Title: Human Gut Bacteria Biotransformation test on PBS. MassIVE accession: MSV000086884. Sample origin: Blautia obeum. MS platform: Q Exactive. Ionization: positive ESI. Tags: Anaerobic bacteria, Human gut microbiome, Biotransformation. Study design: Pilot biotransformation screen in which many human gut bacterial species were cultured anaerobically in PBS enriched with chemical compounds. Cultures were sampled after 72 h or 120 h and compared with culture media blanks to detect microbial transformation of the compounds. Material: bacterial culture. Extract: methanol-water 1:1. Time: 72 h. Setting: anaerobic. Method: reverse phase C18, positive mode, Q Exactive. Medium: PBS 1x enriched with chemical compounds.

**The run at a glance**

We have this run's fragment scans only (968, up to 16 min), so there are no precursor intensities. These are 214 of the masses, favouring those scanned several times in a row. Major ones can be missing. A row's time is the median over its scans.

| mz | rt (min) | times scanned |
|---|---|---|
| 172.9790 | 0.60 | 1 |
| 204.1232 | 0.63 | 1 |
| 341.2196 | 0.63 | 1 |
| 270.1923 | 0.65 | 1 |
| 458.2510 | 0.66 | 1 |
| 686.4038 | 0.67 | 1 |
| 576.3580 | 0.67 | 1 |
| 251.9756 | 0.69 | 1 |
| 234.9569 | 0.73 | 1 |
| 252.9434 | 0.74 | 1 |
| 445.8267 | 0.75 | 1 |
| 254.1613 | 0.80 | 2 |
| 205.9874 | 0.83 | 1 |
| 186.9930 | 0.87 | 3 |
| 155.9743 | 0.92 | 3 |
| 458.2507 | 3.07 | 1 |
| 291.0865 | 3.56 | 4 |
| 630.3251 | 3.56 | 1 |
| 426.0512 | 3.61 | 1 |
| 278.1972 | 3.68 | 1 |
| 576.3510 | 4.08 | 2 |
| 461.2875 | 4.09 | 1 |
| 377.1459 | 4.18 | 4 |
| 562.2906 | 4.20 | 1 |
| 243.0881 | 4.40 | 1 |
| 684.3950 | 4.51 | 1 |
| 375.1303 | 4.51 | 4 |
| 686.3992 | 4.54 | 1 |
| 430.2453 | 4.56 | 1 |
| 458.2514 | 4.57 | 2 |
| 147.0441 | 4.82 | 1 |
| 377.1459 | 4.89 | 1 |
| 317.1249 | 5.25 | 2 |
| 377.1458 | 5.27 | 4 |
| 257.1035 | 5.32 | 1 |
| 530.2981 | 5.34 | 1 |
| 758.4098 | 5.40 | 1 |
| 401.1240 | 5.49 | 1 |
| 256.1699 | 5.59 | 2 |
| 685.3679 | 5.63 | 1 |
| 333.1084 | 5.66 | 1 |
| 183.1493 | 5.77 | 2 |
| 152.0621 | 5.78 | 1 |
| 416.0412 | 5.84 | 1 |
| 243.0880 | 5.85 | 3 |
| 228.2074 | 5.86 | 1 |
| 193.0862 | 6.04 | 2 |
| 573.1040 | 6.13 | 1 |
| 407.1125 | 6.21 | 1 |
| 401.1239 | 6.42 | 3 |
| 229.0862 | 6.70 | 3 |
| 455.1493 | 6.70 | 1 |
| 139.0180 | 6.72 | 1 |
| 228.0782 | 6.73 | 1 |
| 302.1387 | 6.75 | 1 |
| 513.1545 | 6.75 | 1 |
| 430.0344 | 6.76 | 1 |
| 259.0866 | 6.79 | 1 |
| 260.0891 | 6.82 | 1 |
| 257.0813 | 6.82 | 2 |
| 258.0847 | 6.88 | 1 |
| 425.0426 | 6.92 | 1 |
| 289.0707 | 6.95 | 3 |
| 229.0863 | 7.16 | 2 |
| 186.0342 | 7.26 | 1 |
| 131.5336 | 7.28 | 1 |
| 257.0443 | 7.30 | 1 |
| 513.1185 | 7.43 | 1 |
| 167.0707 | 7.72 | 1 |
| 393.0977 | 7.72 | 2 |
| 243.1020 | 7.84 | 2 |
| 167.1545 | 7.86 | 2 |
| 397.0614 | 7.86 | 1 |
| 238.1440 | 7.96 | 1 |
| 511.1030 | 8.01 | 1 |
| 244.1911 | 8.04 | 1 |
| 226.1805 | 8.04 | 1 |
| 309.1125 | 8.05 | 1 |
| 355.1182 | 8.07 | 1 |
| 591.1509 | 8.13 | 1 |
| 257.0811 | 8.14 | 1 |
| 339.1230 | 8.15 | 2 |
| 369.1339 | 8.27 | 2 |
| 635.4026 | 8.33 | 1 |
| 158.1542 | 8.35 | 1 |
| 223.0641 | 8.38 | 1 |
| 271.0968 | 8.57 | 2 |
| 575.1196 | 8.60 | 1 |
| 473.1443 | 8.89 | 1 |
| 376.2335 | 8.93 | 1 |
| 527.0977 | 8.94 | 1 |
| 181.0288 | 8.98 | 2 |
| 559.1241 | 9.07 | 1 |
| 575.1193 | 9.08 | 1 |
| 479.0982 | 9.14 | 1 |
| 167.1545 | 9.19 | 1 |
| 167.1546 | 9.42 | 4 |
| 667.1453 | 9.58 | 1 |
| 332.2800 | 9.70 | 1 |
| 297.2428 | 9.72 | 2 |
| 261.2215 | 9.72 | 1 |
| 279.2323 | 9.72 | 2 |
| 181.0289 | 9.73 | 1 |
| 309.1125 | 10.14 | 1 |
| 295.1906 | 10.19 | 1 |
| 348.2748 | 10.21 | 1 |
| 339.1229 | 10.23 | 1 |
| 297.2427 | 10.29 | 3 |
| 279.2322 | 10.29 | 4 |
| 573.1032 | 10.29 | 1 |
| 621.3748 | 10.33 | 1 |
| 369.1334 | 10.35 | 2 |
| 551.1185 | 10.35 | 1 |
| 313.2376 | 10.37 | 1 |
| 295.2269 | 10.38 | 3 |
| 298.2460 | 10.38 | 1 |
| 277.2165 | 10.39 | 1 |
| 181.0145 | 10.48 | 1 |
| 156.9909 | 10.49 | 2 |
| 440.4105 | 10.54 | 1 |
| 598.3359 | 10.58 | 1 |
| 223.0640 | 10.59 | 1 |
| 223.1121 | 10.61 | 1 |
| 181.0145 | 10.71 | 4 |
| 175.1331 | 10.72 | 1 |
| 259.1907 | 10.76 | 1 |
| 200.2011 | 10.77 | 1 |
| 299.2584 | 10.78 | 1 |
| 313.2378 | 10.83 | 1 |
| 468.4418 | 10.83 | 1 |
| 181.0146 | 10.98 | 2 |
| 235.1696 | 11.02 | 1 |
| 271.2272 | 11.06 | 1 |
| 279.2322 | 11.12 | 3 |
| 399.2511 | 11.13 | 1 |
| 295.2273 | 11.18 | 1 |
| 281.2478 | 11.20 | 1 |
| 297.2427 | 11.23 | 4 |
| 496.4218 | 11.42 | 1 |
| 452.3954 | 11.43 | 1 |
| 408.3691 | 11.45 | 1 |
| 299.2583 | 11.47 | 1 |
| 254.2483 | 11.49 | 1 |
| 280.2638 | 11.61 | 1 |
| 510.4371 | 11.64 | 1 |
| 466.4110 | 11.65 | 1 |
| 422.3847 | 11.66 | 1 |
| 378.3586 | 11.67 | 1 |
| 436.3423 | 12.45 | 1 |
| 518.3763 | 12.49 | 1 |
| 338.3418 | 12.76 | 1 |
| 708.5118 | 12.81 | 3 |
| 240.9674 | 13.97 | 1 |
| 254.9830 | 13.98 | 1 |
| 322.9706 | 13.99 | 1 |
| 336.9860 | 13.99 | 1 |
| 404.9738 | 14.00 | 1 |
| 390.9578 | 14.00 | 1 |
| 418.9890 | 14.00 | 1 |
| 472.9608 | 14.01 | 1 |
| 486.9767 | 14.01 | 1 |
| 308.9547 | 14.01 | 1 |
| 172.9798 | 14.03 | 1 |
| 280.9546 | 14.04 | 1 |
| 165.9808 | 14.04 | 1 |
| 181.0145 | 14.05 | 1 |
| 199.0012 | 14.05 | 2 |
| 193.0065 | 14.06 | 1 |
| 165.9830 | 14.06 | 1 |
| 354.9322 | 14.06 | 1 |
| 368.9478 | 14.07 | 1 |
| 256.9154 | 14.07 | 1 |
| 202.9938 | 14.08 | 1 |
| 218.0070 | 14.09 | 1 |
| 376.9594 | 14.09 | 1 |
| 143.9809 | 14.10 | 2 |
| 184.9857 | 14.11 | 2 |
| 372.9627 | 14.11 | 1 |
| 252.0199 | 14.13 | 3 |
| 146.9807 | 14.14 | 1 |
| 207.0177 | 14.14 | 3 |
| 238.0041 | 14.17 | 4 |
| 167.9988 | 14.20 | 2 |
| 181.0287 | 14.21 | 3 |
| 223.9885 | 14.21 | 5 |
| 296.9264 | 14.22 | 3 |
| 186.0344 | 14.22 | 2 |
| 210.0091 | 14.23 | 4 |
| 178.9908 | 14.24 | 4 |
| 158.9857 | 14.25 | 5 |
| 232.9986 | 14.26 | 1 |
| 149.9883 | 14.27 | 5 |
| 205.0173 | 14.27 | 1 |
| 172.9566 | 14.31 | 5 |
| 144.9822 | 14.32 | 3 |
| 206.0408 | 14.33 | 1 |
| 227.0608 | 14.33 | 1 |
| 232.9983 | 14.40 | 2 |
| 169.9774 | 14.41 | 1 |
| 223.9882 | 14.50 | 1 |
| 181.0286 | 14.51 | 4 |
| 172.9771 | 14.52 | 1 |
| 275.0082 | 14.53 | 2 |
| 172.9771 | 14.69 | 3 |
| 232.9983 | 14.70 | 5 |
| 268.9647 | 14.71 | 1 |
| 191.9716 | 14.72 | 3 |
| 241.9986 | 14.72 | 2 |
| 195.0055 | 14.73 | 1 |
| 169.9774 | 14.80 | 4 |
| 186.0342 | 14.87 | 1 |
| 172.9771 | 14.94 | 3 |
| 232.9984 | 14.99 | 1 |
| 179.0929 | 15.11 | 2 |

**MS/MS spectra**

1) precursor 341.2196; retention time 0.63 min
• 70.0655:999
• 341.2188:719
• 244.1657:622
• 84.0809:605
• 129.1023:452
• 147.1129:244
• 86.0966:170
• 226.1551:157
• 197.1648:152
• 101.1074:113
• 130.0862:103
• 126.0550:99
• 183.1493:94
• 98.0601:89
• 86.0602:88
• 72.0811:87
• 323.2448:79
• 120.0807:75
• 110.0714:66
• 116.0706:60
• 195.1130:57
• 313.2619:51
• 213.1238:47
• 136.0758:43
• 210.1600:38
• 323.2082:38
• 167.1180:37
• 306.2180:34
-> [M+H]+ of C16H28N4O4. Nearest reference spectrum prolylprolyllysine, NCCCCC(NC(=O)C1CCCN1C(=O)C1CCCN1)C(=O)O; the fit is partial, so an isomer is as likely.
Peak formulas, by exact mass: 341.2188 C16H29N4O4+ (precursor); 323.2082 C16H27N4O3+; 244.1657 C11H22N3O3+; 226.1551 C11H20N3O2+; 213.1238 C10H17N2O3+; 195.1130 C10H15N2O2+; 167.1180 C9H15N2O+; 147.1129 C6H15N2O2+; 130.0862 C6H12NO2+; 129.1023 C6H13N2O+; 126.0550 C6H8NO2+; 116.0706 C5H10NO2+; 110.0714 C5H8N3+; 101.1074 C5H13N2+; 98.0601 C5H8NO+; 84.0809 C5H10N+; 70.0655 C4H8N+

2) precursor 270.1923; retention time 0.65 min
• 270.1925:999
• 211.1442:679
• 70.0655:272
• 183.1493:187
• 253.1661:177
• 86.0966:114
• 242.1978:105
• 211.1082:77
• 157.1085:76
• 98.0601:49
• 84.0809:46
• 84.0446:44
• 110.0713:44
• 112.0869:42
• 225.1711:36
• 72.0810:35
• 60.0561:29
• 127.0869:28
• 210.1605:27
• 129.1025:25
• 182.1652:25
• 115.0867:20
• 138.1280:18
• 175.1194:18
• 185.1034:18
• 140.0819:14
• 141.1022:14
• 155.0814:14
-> [M+H]+ of C12H23N5O2; a weak lead is cyclo(L-Leu-Arg), CC(C)CC1NC(=O)C(CCCNC(=N)N)NC1=O or something close to it. Confidence 0.56. Class: Carboxylic acids and derivatives.
Peak formulas, by exact mass: 270.1925 C12H24N5O2+ (precursor); 253.1661 C12H21N4O2+; 242.1978 C11H24N5O+; 225.1711 C11H21N4O+; 211.1442 C11H19N2O2+; 183.1493 C10H19N2O+; 157.1085 C6H13N4O+; 127.0869 C6H11N2O+; 112.0869 C5H10N3+; 110.0713 C5H8N3+; 98.0601 C5H8NO+; 86.0966 C5H12N+; 84.0809 C5H10N+; 84.0446 C4H6NO+; 72.0810 C4H10N+; 70.0655 C4H8N+

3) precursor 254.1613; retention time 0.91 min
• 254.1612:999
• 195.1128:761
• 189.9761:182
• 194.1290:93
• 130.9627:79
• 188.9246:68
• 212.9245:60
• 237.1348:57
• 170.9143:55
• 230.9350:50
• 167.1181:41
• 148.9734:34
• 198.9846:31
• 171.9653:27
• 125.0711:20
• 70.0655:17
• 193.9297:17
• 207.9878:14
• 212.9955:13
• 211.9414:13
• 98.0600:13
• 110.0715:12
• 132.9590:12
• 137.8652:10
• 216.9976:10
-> [M+H]+ of C11H19N5O2; a weak lead is Verpacamide A, NC(N)=NCCCC1NC(=O)C2CCCN2C1=O or something close to it. Confidence 0.69.
Peak formulas, by exact mass: 254.1612 C11H20N5O2+ (precursor); 237.1348 C11H17N4O2+; 195.1128 C10H15N2O2+; 194.1290 C10H16N3O+; 167.1181 C9H15N2O+

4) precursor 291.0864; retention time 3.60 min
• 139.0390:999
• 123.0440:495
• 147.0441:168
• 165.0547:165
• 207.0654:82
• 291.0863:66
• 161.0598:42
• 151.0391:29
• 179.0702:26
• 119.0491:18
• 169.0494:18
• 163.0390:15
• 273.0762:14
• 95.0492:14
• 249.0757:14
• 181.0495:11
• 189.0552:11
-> [M+H]+ of epicatechin (C15H14O6); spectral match. Oc1cc(O)c2c(c1)OC(c1ccc(O)c(O)c1)C(O)C2 Ambiguous: 3`,4,4`,5,7-Pentahydroxyflavan (Oc1cc(O)c2c(c1)OC(c1ccc(O)c(O)c1)CC2O) fits too.
Peak formulas, by exact mass: 291.0863 C15H15O6+ (precursor); 273.0762 C15H13O5+; 249.0757 C13H13O5+; 207.0654 C11H11O4+; 189.0552 C11H9O3+; 181.0495 C9H9O4+; 179.0702 C10H11O3+; 169.0494 C8H9O4+; 165.0547 C9H9O3+; 163.0390 C9H7O3+; 161.0598 C10H9O2+; 151.0391 C8H7O3+; 147.0441 C9H7O2+; 139.0390 C7H7O3+; 123.0440 C7H7O2+; 119.0491 C8H7O+; 95.0492 C6H7O+

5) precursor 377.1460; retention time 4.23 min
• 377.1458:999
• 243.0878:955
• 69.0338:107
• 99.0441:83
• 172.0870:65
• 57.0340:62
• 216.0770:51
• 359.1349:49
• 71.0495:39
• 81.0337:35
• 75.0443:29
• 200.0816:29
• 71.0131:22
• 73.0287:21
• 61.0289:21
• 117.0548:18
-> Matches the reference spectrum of Riboflavin. Formula C17H20N4O6, ion [M+H]+, structure Cc1cc2nc3c(=O)[nH]c(=O)nc-3n(CC(O)C(O)C(O)CO)c2cc1C.
Peak formulas, by exact mass: 377.1458 C17H21N4O6+ (precursor); 359.1349 C17H19N4O5+; 243.0878 C12H11N4O2+; 216.0770 C11H10N3O2+; 200.0816 C11H10N3O+; 172.0870 C10H10N3+; 117.0548 C5H9O3+; 99.0441 C5H7O2+; 81.0337 C5H5O+; 75.0443 C3H7O2+; 73.0287 C3H5O2+; 71.0495 C4H7O+; 71.0131 C3H3O2+; 69.0338 C4H5O+; 61.0289 C2H5O2+; 57.0340 C3H5O+

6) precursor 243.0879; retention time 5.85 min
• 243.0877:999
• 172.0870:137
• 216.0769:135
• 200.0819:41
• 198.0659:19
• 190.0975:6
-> [M+H]+, C12H10N4O2, Cc1cc2nc3nc(O)nc(O)c3nc2cc1C, lumichrome [level 2] A positional isomer or stereoisomer could give the same spectrum.
Peak formulas, by exact mass: 243.0877 C12H11N4O2+ (precursor); 216.0769 C11H10N3O2+; 200.0819 C11H10N3O+; 198.0659 C11H8N3O+; 172.0870 C10H10N3+

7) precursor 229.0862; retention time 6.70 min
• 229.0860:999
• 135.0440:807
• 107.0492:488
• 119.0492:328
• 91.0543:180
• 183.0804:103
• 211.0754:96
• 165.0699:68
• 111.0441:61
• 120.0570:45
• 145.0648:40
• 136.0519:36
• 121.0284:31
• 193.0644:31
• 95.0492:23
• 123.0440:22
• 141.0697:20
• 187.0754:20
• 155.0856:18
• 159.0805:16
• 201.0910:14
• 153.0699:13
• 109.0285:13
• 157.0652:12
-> [M+H]+ of C14H12O3, probably O=C1C=C(C=Cc2ccc(O)cc2)C=C(O)C1. Confidence 0.75.
Possible structures for C14H12O3 [M+H]+ (probability): O=C1C=C(C=Cc2ccc(O)cc2)C=C(O)C1 (75%); something else (25%)
Peak formulas, by exact mass: 229.0860 C14H13O3+ (precursor); 211.0754 C14H11O2+; 183.0804 C13H11O+; 165.0699 C13H9+; 145.0648 C10H9O+; 135.0440 C8H7O2+; 119.0492 C8H7O+; 111.0441 C6H7O2+; 107.0492 C7H7O+; 91.0543 C7H7+ benzyl/tropylium

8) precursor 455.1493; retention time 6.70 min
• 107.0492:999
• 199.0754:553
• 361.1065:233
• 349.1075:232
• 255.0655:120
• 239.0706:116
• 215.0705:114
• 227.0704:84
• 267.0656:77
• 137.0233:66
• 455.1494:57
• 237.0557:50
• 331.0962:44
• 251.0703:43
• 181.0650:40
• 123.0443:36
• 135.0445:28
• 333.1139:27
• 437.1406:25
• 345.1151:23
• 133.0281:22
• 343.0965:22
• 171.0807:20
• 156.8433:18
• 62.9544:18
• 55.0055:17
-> [M+H]+ of epsilon-viniferin (C28H22O6); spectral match. Oc1ccc(C=Cc2cc(O)cc3c2C(c2cc(O)cc(O)c2)C(c2ccc(O)cc2)O3)cc1.
Peak formulas, by exact mass: 455.1494 C28H23O6+ (precursor); 361.1065 C22H17O5+; 349.1075 C21H17O5+; 343.0965 C22H15O4+; 267.0656 C16H11O4+; 255.0655 C15H11O4+; 251.0703 C16H11O3+; 239.0706 C15H11O3+; 227.0704 C14H11O3+; 215.0705 C13H11O3+; 199.0754 C13H11O2+; 137.0233 C7H5O3+; 123.0443 C7H7O2+; 107.0492 C7H7O+

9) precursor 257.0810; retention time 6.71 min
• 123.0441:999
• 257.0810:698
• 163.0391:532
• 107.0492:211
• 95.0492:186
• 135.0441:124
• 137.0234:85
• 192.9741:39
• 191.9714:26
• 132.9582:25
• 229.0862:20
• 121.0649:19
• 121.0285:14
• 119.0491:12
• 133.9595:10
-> [M+H]+, C15H12O4, O=C1c2ccc(O)cc2OCC1c1ccc(O)cc1, Dihydrodaidzein [level 2].
Peak formulas, by exact mass: 257.0810 C15H13O4+ (precursor); 229.0862 C14H13O3+; 163.0391 C9H7O3+; 137.0234 C7H5O3+; 135.0441 C8H7O2+; 123.0441 C7H7O2+; 121.0649 C8H9O+; 121.0285 C7H5O2+; 107.0492 C7H7O+; 95.0492 C6H7O+

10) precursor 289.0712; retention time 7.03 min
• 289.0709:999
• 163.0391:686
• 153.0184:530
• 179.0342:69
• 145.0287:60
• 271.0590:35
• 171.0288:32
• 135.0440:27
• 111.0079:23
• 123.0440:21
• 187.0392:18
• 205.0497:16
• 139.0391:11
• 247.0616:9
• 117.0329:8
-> Putatively Eriodictyol (C15H12O6, [M+H]+): O=C1CC(c2ccc(O)c(O)c2)Oc2cc(O)cc(O)c21 The spectrum does not separate it from O=C1c2cc(O)cc(O)c2OCC1c1ccc(O)c(O)c1.
Peak formulas, by exact mass: 289.0709 C15H13O6+ (precursor); 205.0497 C11H9O4+; 187.0392 C11H7O3+; 179.0342 C9H7O4+; 171.0288 C7H7O5+; 163.0391 C9H7O3+; 153.0184 C7H5O4+; 145.0287 C9H5O2+; 139.0391 C7H7O3+; 135.0440 C8H7O2+; 123.0440 C7H7O2+; 117.0329 C8H5O+; 111.0079 C5H3O3+

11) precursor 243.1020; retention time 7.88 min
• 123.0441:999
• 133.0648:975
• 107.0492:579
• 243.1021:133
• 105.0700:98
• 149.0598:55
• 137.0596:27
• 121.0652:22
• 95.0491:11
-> C15H14O3, seen as [M+H]+. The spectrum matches Equol, Oc1ccc(C2COc3cc(O)ccc3C2)cc1 (MSI level 2).
Peak formulas, by exact mass: 243.1021 C15H15O3+ (precursor); 149.0598 C9H9O2+; 137.0596 C8H9O2+; 133.0648 C9H9O+; 123.0441 C7H7O2+; 121.0652 C8H9O+; 107.0492 C7H7O+ hydroxybenzyl; 105.0700 C8H9+

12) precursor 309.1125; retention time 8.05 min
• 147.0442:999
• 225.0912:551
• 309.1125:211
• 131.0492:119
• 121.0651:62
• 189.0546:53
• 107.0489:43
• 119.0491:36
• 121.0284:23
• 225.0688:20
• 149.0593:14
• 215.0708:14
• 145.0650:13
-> C19H16O4, seen as [M+H]+. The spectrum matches Bisdemethoxycurcumin, O=C(C=Cc1ccc(O)cc1)CC(=O)C=Cc1ccc(O)cc1 (MSI level 2). Alternative with the same formula: 5-hydroxy-1,7-bis(4-hydroxyphenyl)hepta-1,4,6-trien-3-one (O=C(C=Cc1ccc(O)cc1)C=C(O)C=Cc1ccc(O)cc1).
Peak formulas, by exact mass: 309.1125 C19H17O4+ (precursor); 225.0912 C15H13O2+; 215.0708 C13H11O3+; 189.0546 C11H9O3+; 149.0593 C9H9O2+; 147.0442 C9H7O2+; 145.0650 C10H9O+; 131.0492 C9H7O+; 121.0651 C8H9O+; 121.0284 C7H5O2+; 119.0491 C8H7O+; 107.0489 C7H7O+

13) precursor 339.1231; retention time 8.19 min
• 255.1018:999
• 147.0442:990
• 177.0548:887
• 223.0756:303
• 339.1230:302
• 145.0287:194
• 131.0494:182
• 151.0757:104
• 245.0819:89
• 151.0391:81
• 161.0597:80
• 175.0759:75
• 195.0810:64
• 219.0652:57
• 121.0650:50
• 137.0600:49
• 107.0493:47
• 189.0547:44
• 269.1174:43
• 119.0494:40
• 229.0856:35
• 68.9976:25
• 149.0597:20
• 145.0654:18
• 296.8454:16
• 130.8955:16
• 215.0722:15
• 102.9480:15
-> C20H18O5, seen as [M+H]+. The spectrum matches Demethoxycurcumin, COc1cc(C=CC(=O)CC(=O)C=Cc2ccc(O)cc2)ccc1O (MSI level 2).
Peak formulas, by exact mass: 339.1230 C20H19O5+ (precursor); 269.1174 C17H17O3+; 255.1018 C16H15O3+; 229.0856 C14H13O3+; 223.0756 C15H11O2+; 219.0652 C12H11O4+; 195.0810 C14H11O+; 189.0547 C11H9O3+; 177.0548 C10H9O3+ feruloyl acylium; 175.0759 C11H11O2+; 161.0597 C10H9O2+; 151.0757 C9H11O2+; 151.0391 C8H7O3+; 149.0597 C9H9O2+; 147.0442 C9H7O2+ coumaroyl acylium; 145.0654 C10H9O+; 145.0287 C9H5O2+; 137.0600 C8H9O2+; 131.0494 C9H7O+; 121.0650 C8H9O+; 119.0494 C8H7O+; 107.0493 C7H7O+; 68.9976 C3HO2+

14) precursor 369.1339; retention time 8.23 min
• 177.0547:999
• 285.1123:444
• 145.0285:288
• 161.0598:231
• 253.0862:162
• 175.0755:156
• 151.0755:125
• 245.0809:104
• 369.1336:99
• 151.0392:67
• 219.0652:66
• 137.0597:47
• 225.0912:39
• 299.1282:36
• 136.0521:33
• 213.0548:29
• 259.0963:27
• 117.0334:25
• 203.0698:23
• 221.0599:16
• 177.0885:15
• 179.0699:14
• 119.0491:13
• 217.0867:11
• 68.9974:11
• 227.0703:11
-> Neutral formula C21H20O6 ([M+H]+); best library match curcumin, SMILES COc1cc(C=CC(=O)CC(=O)C=Cc2ccc(O)c(OC)c2)ccc1O. Could also be COc1ccc(C=CC(=O)CC(=O)C=Cc2cccc(O)c2OC)cc1O.
Peak formulas, by exact mass: 369.1336 C21H21O6+ (precursor); 299.1282 C18H19O4+; 285.1123 C17H17O4+; 259.0963 C15H15O4+; 253.0862 C16H13O3+; 245.0809 C14H13O4+; 225.0912 C15H13O2+; 221.0599 C15H9O2+; 219.0652 C12H11O4+; 213.0548 C13H9O3+; 203.0698 C12H11O3+; 177.0547 C10H9O3+; 175.0755 C11H11O2+; 161.0598 C10H9O2+; 151.0755 C9H11O2+; 151.0392 C8H7O3+; 145.0285 C9H5O2+; 137.0597 C8H9O2+; 117.0334 C8H5O+

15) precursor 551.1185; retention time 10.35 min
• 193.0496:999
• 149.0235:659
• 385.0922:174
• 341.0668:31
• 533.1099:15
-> [M+H]+ of C28H22O12, probably O=C(O)c1ccc(C(=O)OCCOC(=O)c2ccc(C(=O)OCCOC(=O)c3ccc(C(=O)O)cc3)cc2)cc1. Confidence 0.74. Class: Carboxylic acids and derivatives.
Possible structures for C28H22O12 [M+H]+ (probability): O=C(O)c1ccc(C(=O)OCCOC(=O)c2ccc(C(=O)OCCOC(=O)c3ccc(C(=O)O)cc3)cc2)cc1 (74%); something else (26%)
Peak formulas, by exact mass: 385.0922 C20H17O8+; 193.0496 C10H9O4+; 149.0235 C8H5O3+

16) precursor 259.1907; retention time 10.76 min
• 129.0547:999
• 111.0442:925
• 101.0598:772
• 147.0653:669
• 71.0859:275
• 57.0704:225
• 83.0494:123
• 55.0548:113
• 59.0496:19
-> Likely Mono(2-ethylhexyl) adipate, CCCCC(CC)COC(=O)CCCCC(=O)O or a close isomer (C14H26O4, [M+H]+). Confidence 0.83.
Possible structures for C14H26O4 [M+H]+ (probability): Mono(2-ethylhexyl) adipate, CCCCC(CC)COC(=O)CCCCC(=O)O (40%); Diisobutyl adipate, CC(C)COC(=O)CCCCC(=O)OCC(C)C (4%); something else (56%)
Peak formulas, by exact mass: 147.0653 C6H11O4+; 129.0547 C6H9O3+; 111.0442 C6H7O2+; 101.0598 C5H9O2+; 83.0494 C5H7O+; 71.0859 C5H11+; 57.0704 C4H9+; 55.0548 C4H7+

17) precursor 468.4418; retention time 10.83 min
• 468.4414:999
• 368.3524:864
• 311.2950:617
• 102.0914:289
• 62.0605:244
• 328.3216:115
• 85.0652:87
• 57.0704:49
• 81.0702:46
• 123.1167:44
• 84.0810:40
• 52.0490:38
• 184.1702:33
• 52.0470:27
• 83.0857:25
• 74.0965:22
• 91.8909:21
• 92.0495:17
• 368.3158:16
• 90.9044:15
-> Likely CCCCCCCCCCCCCCCCCC(=O)OCCN1C(C)(C)CC(O)CC1(C)C or a close isomer (C29H57NO3, [M+H]+). Confidence 0.72.
Peak formulas, by exact mass: 468.4414 C29H58NO3+ (precursor); 368.3524 C23H46NO2+; 328.3216 C20H42NO2+; 311.2950 C20H39O2+; 123.1167 C9H15+; 102.0914 C5H12NO+; 85.0652 C5H9O+; 84.0810 C5H10N+; 81.0702 C6H9+; 62.0605 C2H8NO+; 57.0704 C4H9+

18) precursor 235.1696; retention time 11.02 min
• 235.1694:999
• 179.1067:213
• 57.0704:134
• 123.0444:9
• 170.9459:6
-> [M+H]+ of C15H22O2, probably 3,5-Ditert-butyl-4-hydroxybenzaldehyde, CC(C)(C)c1cc(C=O)cc(C(C)(C)C)c1O. Confidence 0.88.
Possible structures for C15H22O2 [M+H]+ (probability): 3,5-Ditert-butyl-4-hydroxybenzaldehyde, CC(C)(C)c1cc(C=O)cc(C(C)(C)C)c1O (88%); 3,5-Di-tert-butylsalicylaldehyde, CC(C)(C)c1cc(C=O)c(O)c(C(C)(C)C)c1 (6%); something else (6%)
Peak formulas, by exact mass: 235.1694 C15H23O2+ (precursor); 179.1067 C11H15O2+; 123.0444 C7H7O2+; 57.0704 C4H9+

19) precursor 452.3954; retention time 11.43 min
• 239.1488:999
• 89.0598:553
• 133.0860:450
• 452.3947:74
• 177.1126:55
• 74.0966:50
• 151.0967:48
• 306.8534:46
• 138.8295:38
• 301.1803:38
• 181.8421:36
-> Likely CCCCCCCCCCCCCCOCCOCCOCCOCCOCCO or a close isomer (C24H50O6, [M+NH4]+). Confidence 0.74.
Peak formulas, by exact mass: 452.3947 C24H54NO6+ (precursor); 239.1488 C10H23O6+; 151.0967 C6H15O4+

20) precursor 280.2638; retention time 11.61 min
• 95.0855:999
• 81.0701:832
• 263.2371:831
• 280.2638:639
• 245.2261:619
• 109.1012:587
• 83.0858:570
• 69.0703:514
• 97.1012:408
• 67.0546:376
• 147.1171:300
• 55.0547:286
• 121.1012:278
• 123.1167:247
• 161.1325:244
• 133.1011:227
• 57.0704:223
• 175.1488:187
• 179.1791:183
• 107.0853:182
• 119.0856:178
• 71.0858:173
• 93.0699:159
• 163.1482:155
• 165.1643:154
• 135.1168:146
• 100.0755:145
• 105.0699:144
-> Tentatively the lipid FA 18:2 amide (C18H33NO, [M+H]+). Confidence 0.66.
Peak formulas, by exact mass: 280.2638 C18H34NO+ (precursor); 263.2371 C18H31O+; 245.2261 C18H29+; 179.1791 C13H23+; 165.1643 C12H21+; 163.1482 C12H19+; 147.1171 C11H15+; 135.1168 C10H15+; 133.1011 C10H13+; 123.1167 C9H15+; 121.1012 C9H13+; 119.0856 C9H11+; 109.1012 C8H13+; 107.0853 C8H11+; 105.0699 C8H9+; 100.0755 C5H10NO+; 97.1012 C7H13+; 95.0855 C7H11+; 93.0699 C7H9+; 83.0858 C6H11+; 81.0701 C6H9+; 71.0858 C5H11+; 69.0703 C5H9+; 67.0546 C5H7+; 57.0704 C4H9+; 55.0547 C4H7+

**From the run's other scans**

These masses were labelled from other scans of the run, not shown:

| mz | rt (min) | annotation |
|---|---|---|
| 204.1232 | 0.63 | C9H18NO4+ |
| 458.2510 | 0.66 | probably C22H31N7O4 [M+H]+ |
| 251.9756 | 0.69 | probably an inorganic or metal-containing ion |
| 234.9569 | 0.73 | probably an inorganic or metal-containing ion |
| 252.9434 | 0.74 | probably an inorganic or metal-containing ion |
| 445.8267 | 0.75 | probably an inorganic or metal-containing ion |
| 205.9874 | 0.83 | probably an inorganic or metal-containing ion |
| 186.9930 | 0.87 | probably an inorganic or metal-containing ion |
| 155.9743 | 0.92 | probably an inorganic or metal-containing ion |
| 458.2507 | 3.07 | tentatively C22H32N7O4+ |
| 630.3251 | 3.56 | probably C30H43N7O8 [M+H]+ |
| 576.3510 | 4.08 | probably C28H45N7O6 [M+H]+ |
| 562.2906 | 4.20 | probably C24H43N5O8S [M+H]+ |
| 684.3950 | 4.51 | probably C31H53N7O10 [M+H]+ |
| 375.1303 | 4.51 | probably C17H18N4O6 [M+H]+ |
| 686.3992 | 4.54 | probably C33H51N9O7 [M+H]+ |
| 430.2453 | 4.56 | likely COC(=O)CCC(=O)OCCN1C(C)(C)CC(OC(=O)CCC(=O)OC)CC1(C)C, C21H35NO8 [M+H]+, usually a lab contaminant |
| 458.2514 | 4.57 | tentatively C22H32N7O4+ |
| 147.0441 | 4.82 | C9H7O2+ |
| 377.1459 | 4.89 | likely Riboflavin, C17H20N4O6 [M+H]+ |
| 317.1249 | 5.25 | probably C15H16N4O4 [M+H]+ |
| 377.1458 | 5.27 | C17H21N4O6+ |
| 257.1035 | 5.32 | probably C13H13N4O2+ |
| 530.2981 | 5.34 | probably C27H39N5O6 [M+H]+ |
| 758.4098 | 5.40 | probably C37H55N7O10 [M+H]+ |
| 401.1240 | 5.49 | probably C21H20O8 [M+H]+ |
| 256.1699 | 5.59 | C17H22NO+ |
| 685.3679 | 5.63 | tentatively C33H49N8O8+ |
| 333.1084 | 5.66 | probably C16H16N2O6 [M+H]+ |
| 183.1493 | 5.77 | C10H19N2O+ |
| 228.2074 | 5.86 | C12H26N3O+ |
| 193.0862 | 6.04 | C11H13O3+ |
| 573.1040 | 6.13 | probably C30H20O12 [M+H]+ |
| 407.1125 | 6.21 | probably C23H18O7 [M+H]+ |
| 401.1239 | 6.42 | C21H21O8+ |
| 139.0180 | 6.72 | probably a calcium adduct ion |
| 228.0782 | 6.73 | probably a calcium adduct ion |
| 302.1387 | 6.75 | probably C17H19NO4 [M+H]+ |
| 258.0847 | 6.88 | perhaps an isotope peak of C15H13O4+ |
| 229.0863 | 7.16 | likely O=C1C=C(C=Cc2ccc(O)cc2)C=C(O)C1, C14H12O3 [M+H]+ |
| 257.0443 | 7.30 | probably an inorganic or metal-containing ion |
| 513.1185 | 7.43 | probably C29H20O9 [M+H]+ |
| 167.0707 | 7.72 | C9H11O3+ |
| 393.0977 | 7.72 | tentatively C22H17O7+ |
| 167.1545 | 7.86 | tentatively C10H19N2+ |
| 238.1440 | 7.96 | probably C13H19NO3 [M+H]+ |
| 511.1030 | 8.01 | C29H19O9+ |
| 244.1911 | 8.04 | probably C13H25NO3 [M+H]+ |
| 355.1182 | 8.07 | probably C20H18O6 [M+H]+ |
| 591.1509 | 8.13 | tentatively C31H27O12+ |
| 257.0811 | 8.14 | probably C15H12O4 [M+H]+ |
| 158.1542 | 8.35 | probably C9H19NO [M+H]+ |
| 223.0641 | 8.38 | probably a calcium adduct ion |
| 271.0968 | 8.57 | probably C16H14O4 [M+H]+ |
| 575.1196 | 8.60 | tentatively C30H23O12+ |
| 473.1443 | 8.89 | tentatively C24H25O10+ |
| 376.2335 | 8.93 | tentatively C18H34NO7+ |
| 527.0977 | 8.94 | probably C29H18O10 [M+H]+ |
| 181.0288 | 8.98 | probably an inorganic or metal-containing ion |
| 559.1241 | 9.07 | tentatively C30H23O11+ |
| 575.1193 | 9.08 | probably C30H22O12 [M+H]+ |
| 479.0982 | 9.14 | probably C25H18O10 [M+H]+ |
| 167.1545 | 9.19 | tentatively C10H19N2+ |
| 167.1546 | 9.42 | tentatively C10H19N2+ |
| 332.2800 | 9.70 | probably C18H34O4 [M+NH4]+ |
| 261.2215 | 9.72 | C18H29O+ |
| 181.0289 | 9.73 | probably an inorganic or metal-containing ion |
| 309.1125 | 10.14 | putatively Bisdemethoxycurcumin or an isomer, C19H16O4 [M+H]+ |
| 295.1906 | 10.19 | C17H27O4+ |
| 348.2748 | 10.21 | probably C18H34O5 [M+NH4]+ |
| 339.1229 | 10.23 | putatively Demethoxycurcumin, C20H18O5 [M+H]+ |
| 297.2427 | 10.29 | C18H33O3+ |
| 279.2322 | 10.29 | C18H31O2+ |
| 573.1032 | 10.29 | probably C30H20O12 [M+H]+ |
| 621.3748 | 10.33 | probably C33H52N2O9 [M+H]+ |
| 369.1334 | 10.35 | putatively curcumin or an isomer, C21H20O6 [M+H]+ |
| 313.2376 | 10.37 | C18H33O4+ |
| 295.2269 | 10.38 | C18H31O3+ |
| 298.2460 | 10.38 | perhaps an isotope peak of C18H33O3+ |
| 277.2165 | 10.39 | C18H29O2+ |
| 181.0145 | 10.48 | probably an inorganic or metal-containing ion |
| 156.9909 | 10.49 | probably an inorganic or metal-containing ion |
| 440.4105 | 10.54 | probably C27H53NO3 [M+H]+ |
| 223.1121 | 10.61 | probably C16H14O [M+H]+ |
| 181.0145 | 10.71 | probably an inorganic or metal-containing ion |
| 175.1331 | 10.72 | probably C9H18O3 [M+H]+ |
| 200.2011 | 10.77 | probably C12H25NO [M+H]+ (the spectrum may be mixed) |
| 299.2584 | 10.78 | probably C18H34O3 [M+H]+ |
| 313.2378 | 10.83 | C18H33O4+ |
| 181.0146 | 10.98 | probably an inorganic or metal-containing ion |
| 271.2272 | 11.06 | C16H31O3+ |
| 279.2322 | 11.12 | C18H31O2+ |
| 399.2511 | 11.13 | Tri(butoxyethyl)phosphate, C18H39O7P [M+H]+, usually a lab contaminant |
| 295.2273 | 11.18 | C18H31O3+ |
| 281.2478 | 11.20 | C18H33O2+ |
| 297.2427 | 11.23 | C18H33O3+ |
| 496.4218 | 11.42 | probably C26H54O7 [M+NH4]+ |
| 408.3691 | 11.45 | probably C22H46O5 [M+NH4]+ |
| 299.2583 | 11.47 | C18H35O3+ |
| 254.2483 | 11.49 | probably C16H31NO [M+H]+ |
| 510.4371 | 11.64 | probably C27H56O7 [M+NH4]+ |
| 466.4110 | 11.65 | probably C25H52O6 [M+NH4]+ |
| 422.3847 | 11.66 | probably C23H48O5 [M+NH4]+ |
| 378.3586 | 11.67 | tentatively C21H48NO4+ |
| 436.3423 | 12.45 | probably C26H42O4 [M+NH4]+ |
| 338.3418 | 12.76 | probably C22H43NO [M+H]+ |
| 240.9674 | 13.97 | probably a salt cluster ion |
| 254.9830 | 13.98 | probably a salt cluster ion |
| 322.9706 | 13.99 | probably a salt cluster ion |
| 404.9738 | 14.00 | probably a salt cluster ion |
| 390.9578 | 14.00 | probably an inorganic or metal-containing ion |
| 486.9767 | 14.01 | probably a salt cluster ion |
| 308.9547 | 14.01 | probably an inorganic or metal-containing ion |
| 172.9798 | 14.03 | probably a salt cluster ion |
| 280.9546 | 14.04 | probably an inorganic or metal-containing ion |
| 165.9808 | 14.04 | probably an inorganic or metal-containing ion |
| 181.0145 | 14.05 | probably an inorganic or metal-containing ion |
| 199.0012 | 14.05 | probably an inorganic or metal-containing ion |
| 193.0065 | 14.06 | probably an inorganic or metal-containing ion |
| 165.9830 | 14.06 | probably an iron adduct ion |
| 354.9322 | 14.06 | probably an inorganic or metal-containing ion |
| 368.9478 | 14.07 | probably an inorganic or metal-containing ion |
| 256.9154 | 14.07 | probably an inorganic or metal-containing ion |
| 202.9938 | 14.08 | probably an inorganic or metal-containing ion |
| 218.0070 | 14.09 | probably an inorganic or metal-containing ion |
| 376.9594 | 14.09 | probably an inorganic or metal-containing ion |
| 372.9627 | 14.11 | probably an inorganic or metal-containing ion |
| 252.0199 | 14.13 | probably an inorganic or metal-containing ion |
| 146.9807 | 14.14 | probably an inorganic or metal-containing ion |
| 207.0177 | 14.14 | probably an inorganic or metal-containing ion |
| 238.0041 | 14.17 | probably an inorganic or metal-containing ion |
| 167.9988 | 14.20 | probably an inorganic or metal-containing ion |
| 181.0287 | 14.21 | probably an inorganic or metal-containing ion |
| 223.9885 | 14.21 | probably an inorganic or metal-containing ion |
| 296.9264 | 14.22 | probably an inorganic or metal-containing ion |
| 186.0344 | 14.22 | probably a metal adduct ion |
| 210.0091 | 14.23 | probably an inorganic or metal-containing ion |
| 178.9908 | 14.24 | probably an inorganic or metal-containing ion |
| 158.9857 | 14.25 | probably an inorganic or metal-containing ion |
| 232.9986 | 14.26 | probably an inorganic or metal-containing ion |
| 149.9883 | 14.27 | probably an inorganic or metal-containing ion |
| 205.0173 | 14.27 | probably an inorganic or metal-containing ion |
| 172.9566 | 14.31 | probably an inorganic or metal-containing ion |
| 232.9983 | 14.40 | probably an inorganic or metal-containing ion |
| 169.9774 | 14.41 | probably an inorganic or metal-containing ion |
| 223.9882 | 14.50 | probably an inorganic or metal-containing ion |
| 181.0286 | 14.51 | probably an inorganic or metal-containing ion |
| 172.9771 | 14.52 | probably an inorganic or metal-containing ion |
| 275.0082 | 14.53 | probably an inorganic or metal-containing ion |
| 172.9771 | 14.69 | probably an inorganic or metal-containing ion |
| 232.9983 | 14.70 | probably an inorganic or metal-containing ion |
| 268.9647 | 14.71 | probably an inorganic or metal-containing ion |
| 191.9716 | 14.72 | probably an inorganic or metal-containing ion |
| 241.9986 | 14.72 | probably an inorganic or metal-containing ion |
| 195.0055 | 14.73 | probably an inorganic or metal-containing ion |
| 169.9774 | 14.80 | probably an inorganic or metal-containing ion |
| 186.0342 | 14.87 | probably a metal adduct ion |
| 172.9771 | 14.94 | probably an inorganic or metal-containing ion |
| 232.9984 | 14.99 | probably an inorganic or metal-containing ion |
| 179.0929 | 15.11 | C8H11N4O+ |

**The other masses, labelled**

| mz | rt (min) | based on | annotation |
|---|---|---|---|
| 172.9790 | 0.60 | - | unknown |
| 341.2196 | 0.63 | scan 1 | tentatively prolylprolyllysine or an isomer, C16H28N4O4 [M+H]+ |
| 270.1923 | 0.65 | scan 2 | tentatively cyclo(L-Leu-Arg) or an isomer, C12H23N5O2 [M+H]+ |
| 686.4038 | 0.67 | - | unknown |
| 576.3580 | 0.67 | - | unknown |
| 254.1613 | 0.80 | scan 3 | tentatively Verpacamide A or an isomer, C11H19N5O2 [M+H]+ |
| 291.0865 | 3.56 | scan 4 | putatively epicatechin or an isomer, C15H14O6 [M+H]+ |
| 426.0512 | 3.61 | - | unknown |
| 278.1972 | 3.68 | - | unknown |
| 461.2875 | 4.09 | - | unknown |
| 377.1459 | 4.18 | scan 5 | putatively Riboflavin, C17H20N4O6 [M+H]+ |
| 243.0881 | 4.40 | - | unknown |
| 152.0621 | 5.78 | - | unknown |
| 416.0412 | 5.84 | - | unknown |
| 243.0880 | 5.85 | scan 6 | putatively lumichrome, C12H10N4O2 [M+H]+ |
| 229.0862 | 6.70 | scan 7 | likely O=C1C=C(C=Cc2ccc(O)cc2)C=C(O)C1, C14H12O3 [M+H]+ |
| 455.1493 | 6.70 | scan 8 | putatively epsilon-viniferin, C28H22O6 [M+H]+ |
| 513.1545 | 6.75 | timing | probably [2M+H]+ of the molecule that gives 257.0813 (putatively Dihydrodaidzein) |
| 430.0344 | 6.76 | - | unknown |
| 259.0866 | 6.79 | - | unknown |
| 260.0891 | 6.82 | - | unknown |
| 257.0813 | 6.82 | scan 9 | putatively Dihydrodaidzein, C15H12O4 [M+H]+ |
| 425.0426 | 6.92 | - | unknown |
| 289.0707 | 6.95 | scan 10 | putatively Eriodictyol or an isomer, C15H12O6 [M+H]+ |
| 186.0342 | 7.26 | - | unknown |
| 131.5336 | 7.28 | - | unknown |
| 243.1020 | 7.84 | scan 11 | putatively Equol, C15H14O3 [M+H]+ |
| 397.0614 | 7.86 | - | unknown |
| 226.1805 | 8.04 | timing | probably [M+H-H2O]+ of the molecule that gives 244.1911 (C13H25NO3) |
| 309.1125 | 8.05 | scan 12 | putatively Bisdemethoxycurcumin or an isomer, C19H16O4 [M+H]+ |
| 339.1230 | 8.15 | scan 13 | putatively Demethoxycurcumin, C20H18O5 [M+H]+ |
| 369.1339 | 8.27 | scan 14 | putatively curcumin or an isomer, C21H20O6 [M+H]+ |
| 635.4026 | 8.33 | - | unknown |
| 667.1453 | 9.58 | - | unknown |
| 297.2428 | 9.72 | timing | probably [M+H-H2O]+ of the molecule that gives 332.2800 (C18H34O4) |
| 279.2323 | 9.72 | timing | probably [M+H-2H2O]+ of the molecule that gives 332.2800 (C18H34O4) |
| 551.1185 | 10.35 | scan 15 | likely O=C(O)c1ccc(C(=O)OCCOC(=O)c2ccc(C(=O)OCCOC(=O)c3ccc(C(=O)O)cc3)cc2)cc1, C28H22O12 [M+H]+, usually a lab contaminant |
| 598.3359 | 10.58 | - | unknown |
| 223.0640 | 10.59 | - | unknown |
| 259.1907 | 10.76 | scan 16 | likely Mono(2-ethylhexyl) adipate or an isomer, C14H26O4 [M+H]+, usually a lab contaminant |
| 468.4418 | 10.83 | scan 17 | likely CCCCCCCCCCCCCCCCCC(=O)OCCN1C(C)(C)CC(O)CC1(C)C or an isomer, C29H57NO3 [M+H]+, usually a lab contaminant |
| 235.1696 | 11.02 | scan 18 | likely 3,5-Ditert-butyl-4-hydroxybenzaldehyde, C15H22O2 [M+H]+, usually a lab contaminant |
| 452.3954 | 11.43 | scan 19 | likely CCCCCCCCCCCCCCOCCOCCOCCOCCOCCO or an isomer, C24H50O6 [M+NH4]+, usually a lab contaminant |
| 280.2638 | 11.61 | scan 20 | tentatively FA 18:2 amide, C18H33NO [M+H]+ |
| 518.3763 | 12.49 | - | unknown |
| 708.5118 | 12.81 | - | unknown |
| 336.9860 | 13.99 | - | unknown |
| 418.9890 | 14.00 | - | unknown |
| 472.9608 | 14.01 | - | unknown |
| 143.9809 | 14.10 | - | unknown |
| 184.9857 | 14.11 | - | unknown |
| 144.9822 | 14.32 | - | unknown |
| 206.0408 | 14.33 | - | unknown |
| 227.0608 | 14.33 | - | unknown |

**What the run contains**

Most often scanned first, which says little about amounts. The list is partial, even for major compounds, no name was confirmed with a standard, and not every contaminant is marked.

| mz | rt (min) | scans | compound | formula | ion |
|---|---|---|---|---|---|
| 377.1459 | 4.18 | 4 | putatively Riboflavin | C17H20N4O6 | [M+H]+ |
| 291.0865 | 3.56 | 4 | putatively epicatechin or an isomer | C15H14O6 | [M+H]+ |
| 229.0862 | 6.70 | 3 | likely O=C1C=C(C=Cc2ccc(O)cc2)C=C(O)C1 | C14H12O3 | [M+H]+ |
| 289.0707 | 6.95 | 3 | putatively Eriodictyol or an isomer | C15H12O6 | [M+H]+ |
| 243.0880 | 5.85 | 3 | putatively lumichrome | C12H10N4O2 | [M+H]+ |
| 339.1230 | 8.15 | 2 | putatively Demethoxycurcumin | C20H18O5 | [M+H]+ |
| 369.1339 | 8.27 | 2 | putatively curcumin or an isomer | C21H20O6 | [M+H]+ |
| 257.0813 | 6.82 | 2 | putatively Dihydrodaidzein | C15H12O4 | [M+H]+ |
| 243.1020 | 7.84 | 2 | putatively Equol | C15H14O3 | [M+H]+ |
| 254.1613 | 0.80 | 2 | tentatively Verpacamide A or an isomer | C11H19N5O2 | [M+H]+ |
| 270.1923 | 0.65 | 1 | tentatively cyclo(L-Leu-Arg) or an isomer | C12H23N5O2 | [M+H]+ |
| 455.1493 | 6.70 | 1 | putatively epsilon-viniferin | C28H22O6 | [M+H]+ |
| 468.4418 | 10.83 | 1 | likely CCCCCCCCCCCCCCCCCC(=O)OCCN1C(C)(C)CC(O)CC1(C)C or an isomer, usually a lab contaminant | C29H57NO3 | [M+H]+ |
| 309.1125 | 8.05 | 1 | putatively Bisdemethoxycurcumin or an isomer | C19H16O4 | [M+H]+ |
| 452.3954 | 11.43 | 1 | likely CCCCCCCCCCCCCCOCCOCCOCCOCCOCCO or an isomer, usually a lab contaminant | C24H50O6 | [M+NH4]+ |
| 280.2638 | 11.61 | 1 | tentatively FA 18:2 amide | C18H33NO | [M+H]+ |
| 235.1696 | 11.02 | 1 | likely 3,5-Ditert-butyl-4-hydroxybenzaldehyde, usually a lab contaminant | C15H22O2 | [M+H]+ |
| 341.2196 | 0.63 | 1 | tentatively prolylprolyllysine or an isomer | C16H28N4O4 | [M+H]+ |
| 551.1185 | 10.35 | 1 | likely O=C(O)c1ccc(C(=O)OCCOC(=O)c2ccc(C(=O)OCCOC(=O)c3ccc(C(=O)O)cc3)cc2)cc1, usually a lab contaminant | C28H22O12 | [M+H]+ |
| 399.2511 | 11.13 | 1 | Tri(butoxyethyl)phosphate, usually a lab contaminant | C18H39O7P | [M+H]+ |
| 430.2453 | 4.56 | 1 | likely COC(=O)CCC(=O)OCCN1C(C)(C)CC(OC(=O)CCC(=O)OC)CC1(C)C, usually a lab contaminant | C21H35NO8 | [M+H]+ |
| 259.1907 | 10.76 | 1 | likely Mono(2-ethylhexyl) adipate or an isomer, usually a lab contaminant | C14H26O4 | [M+H]+ |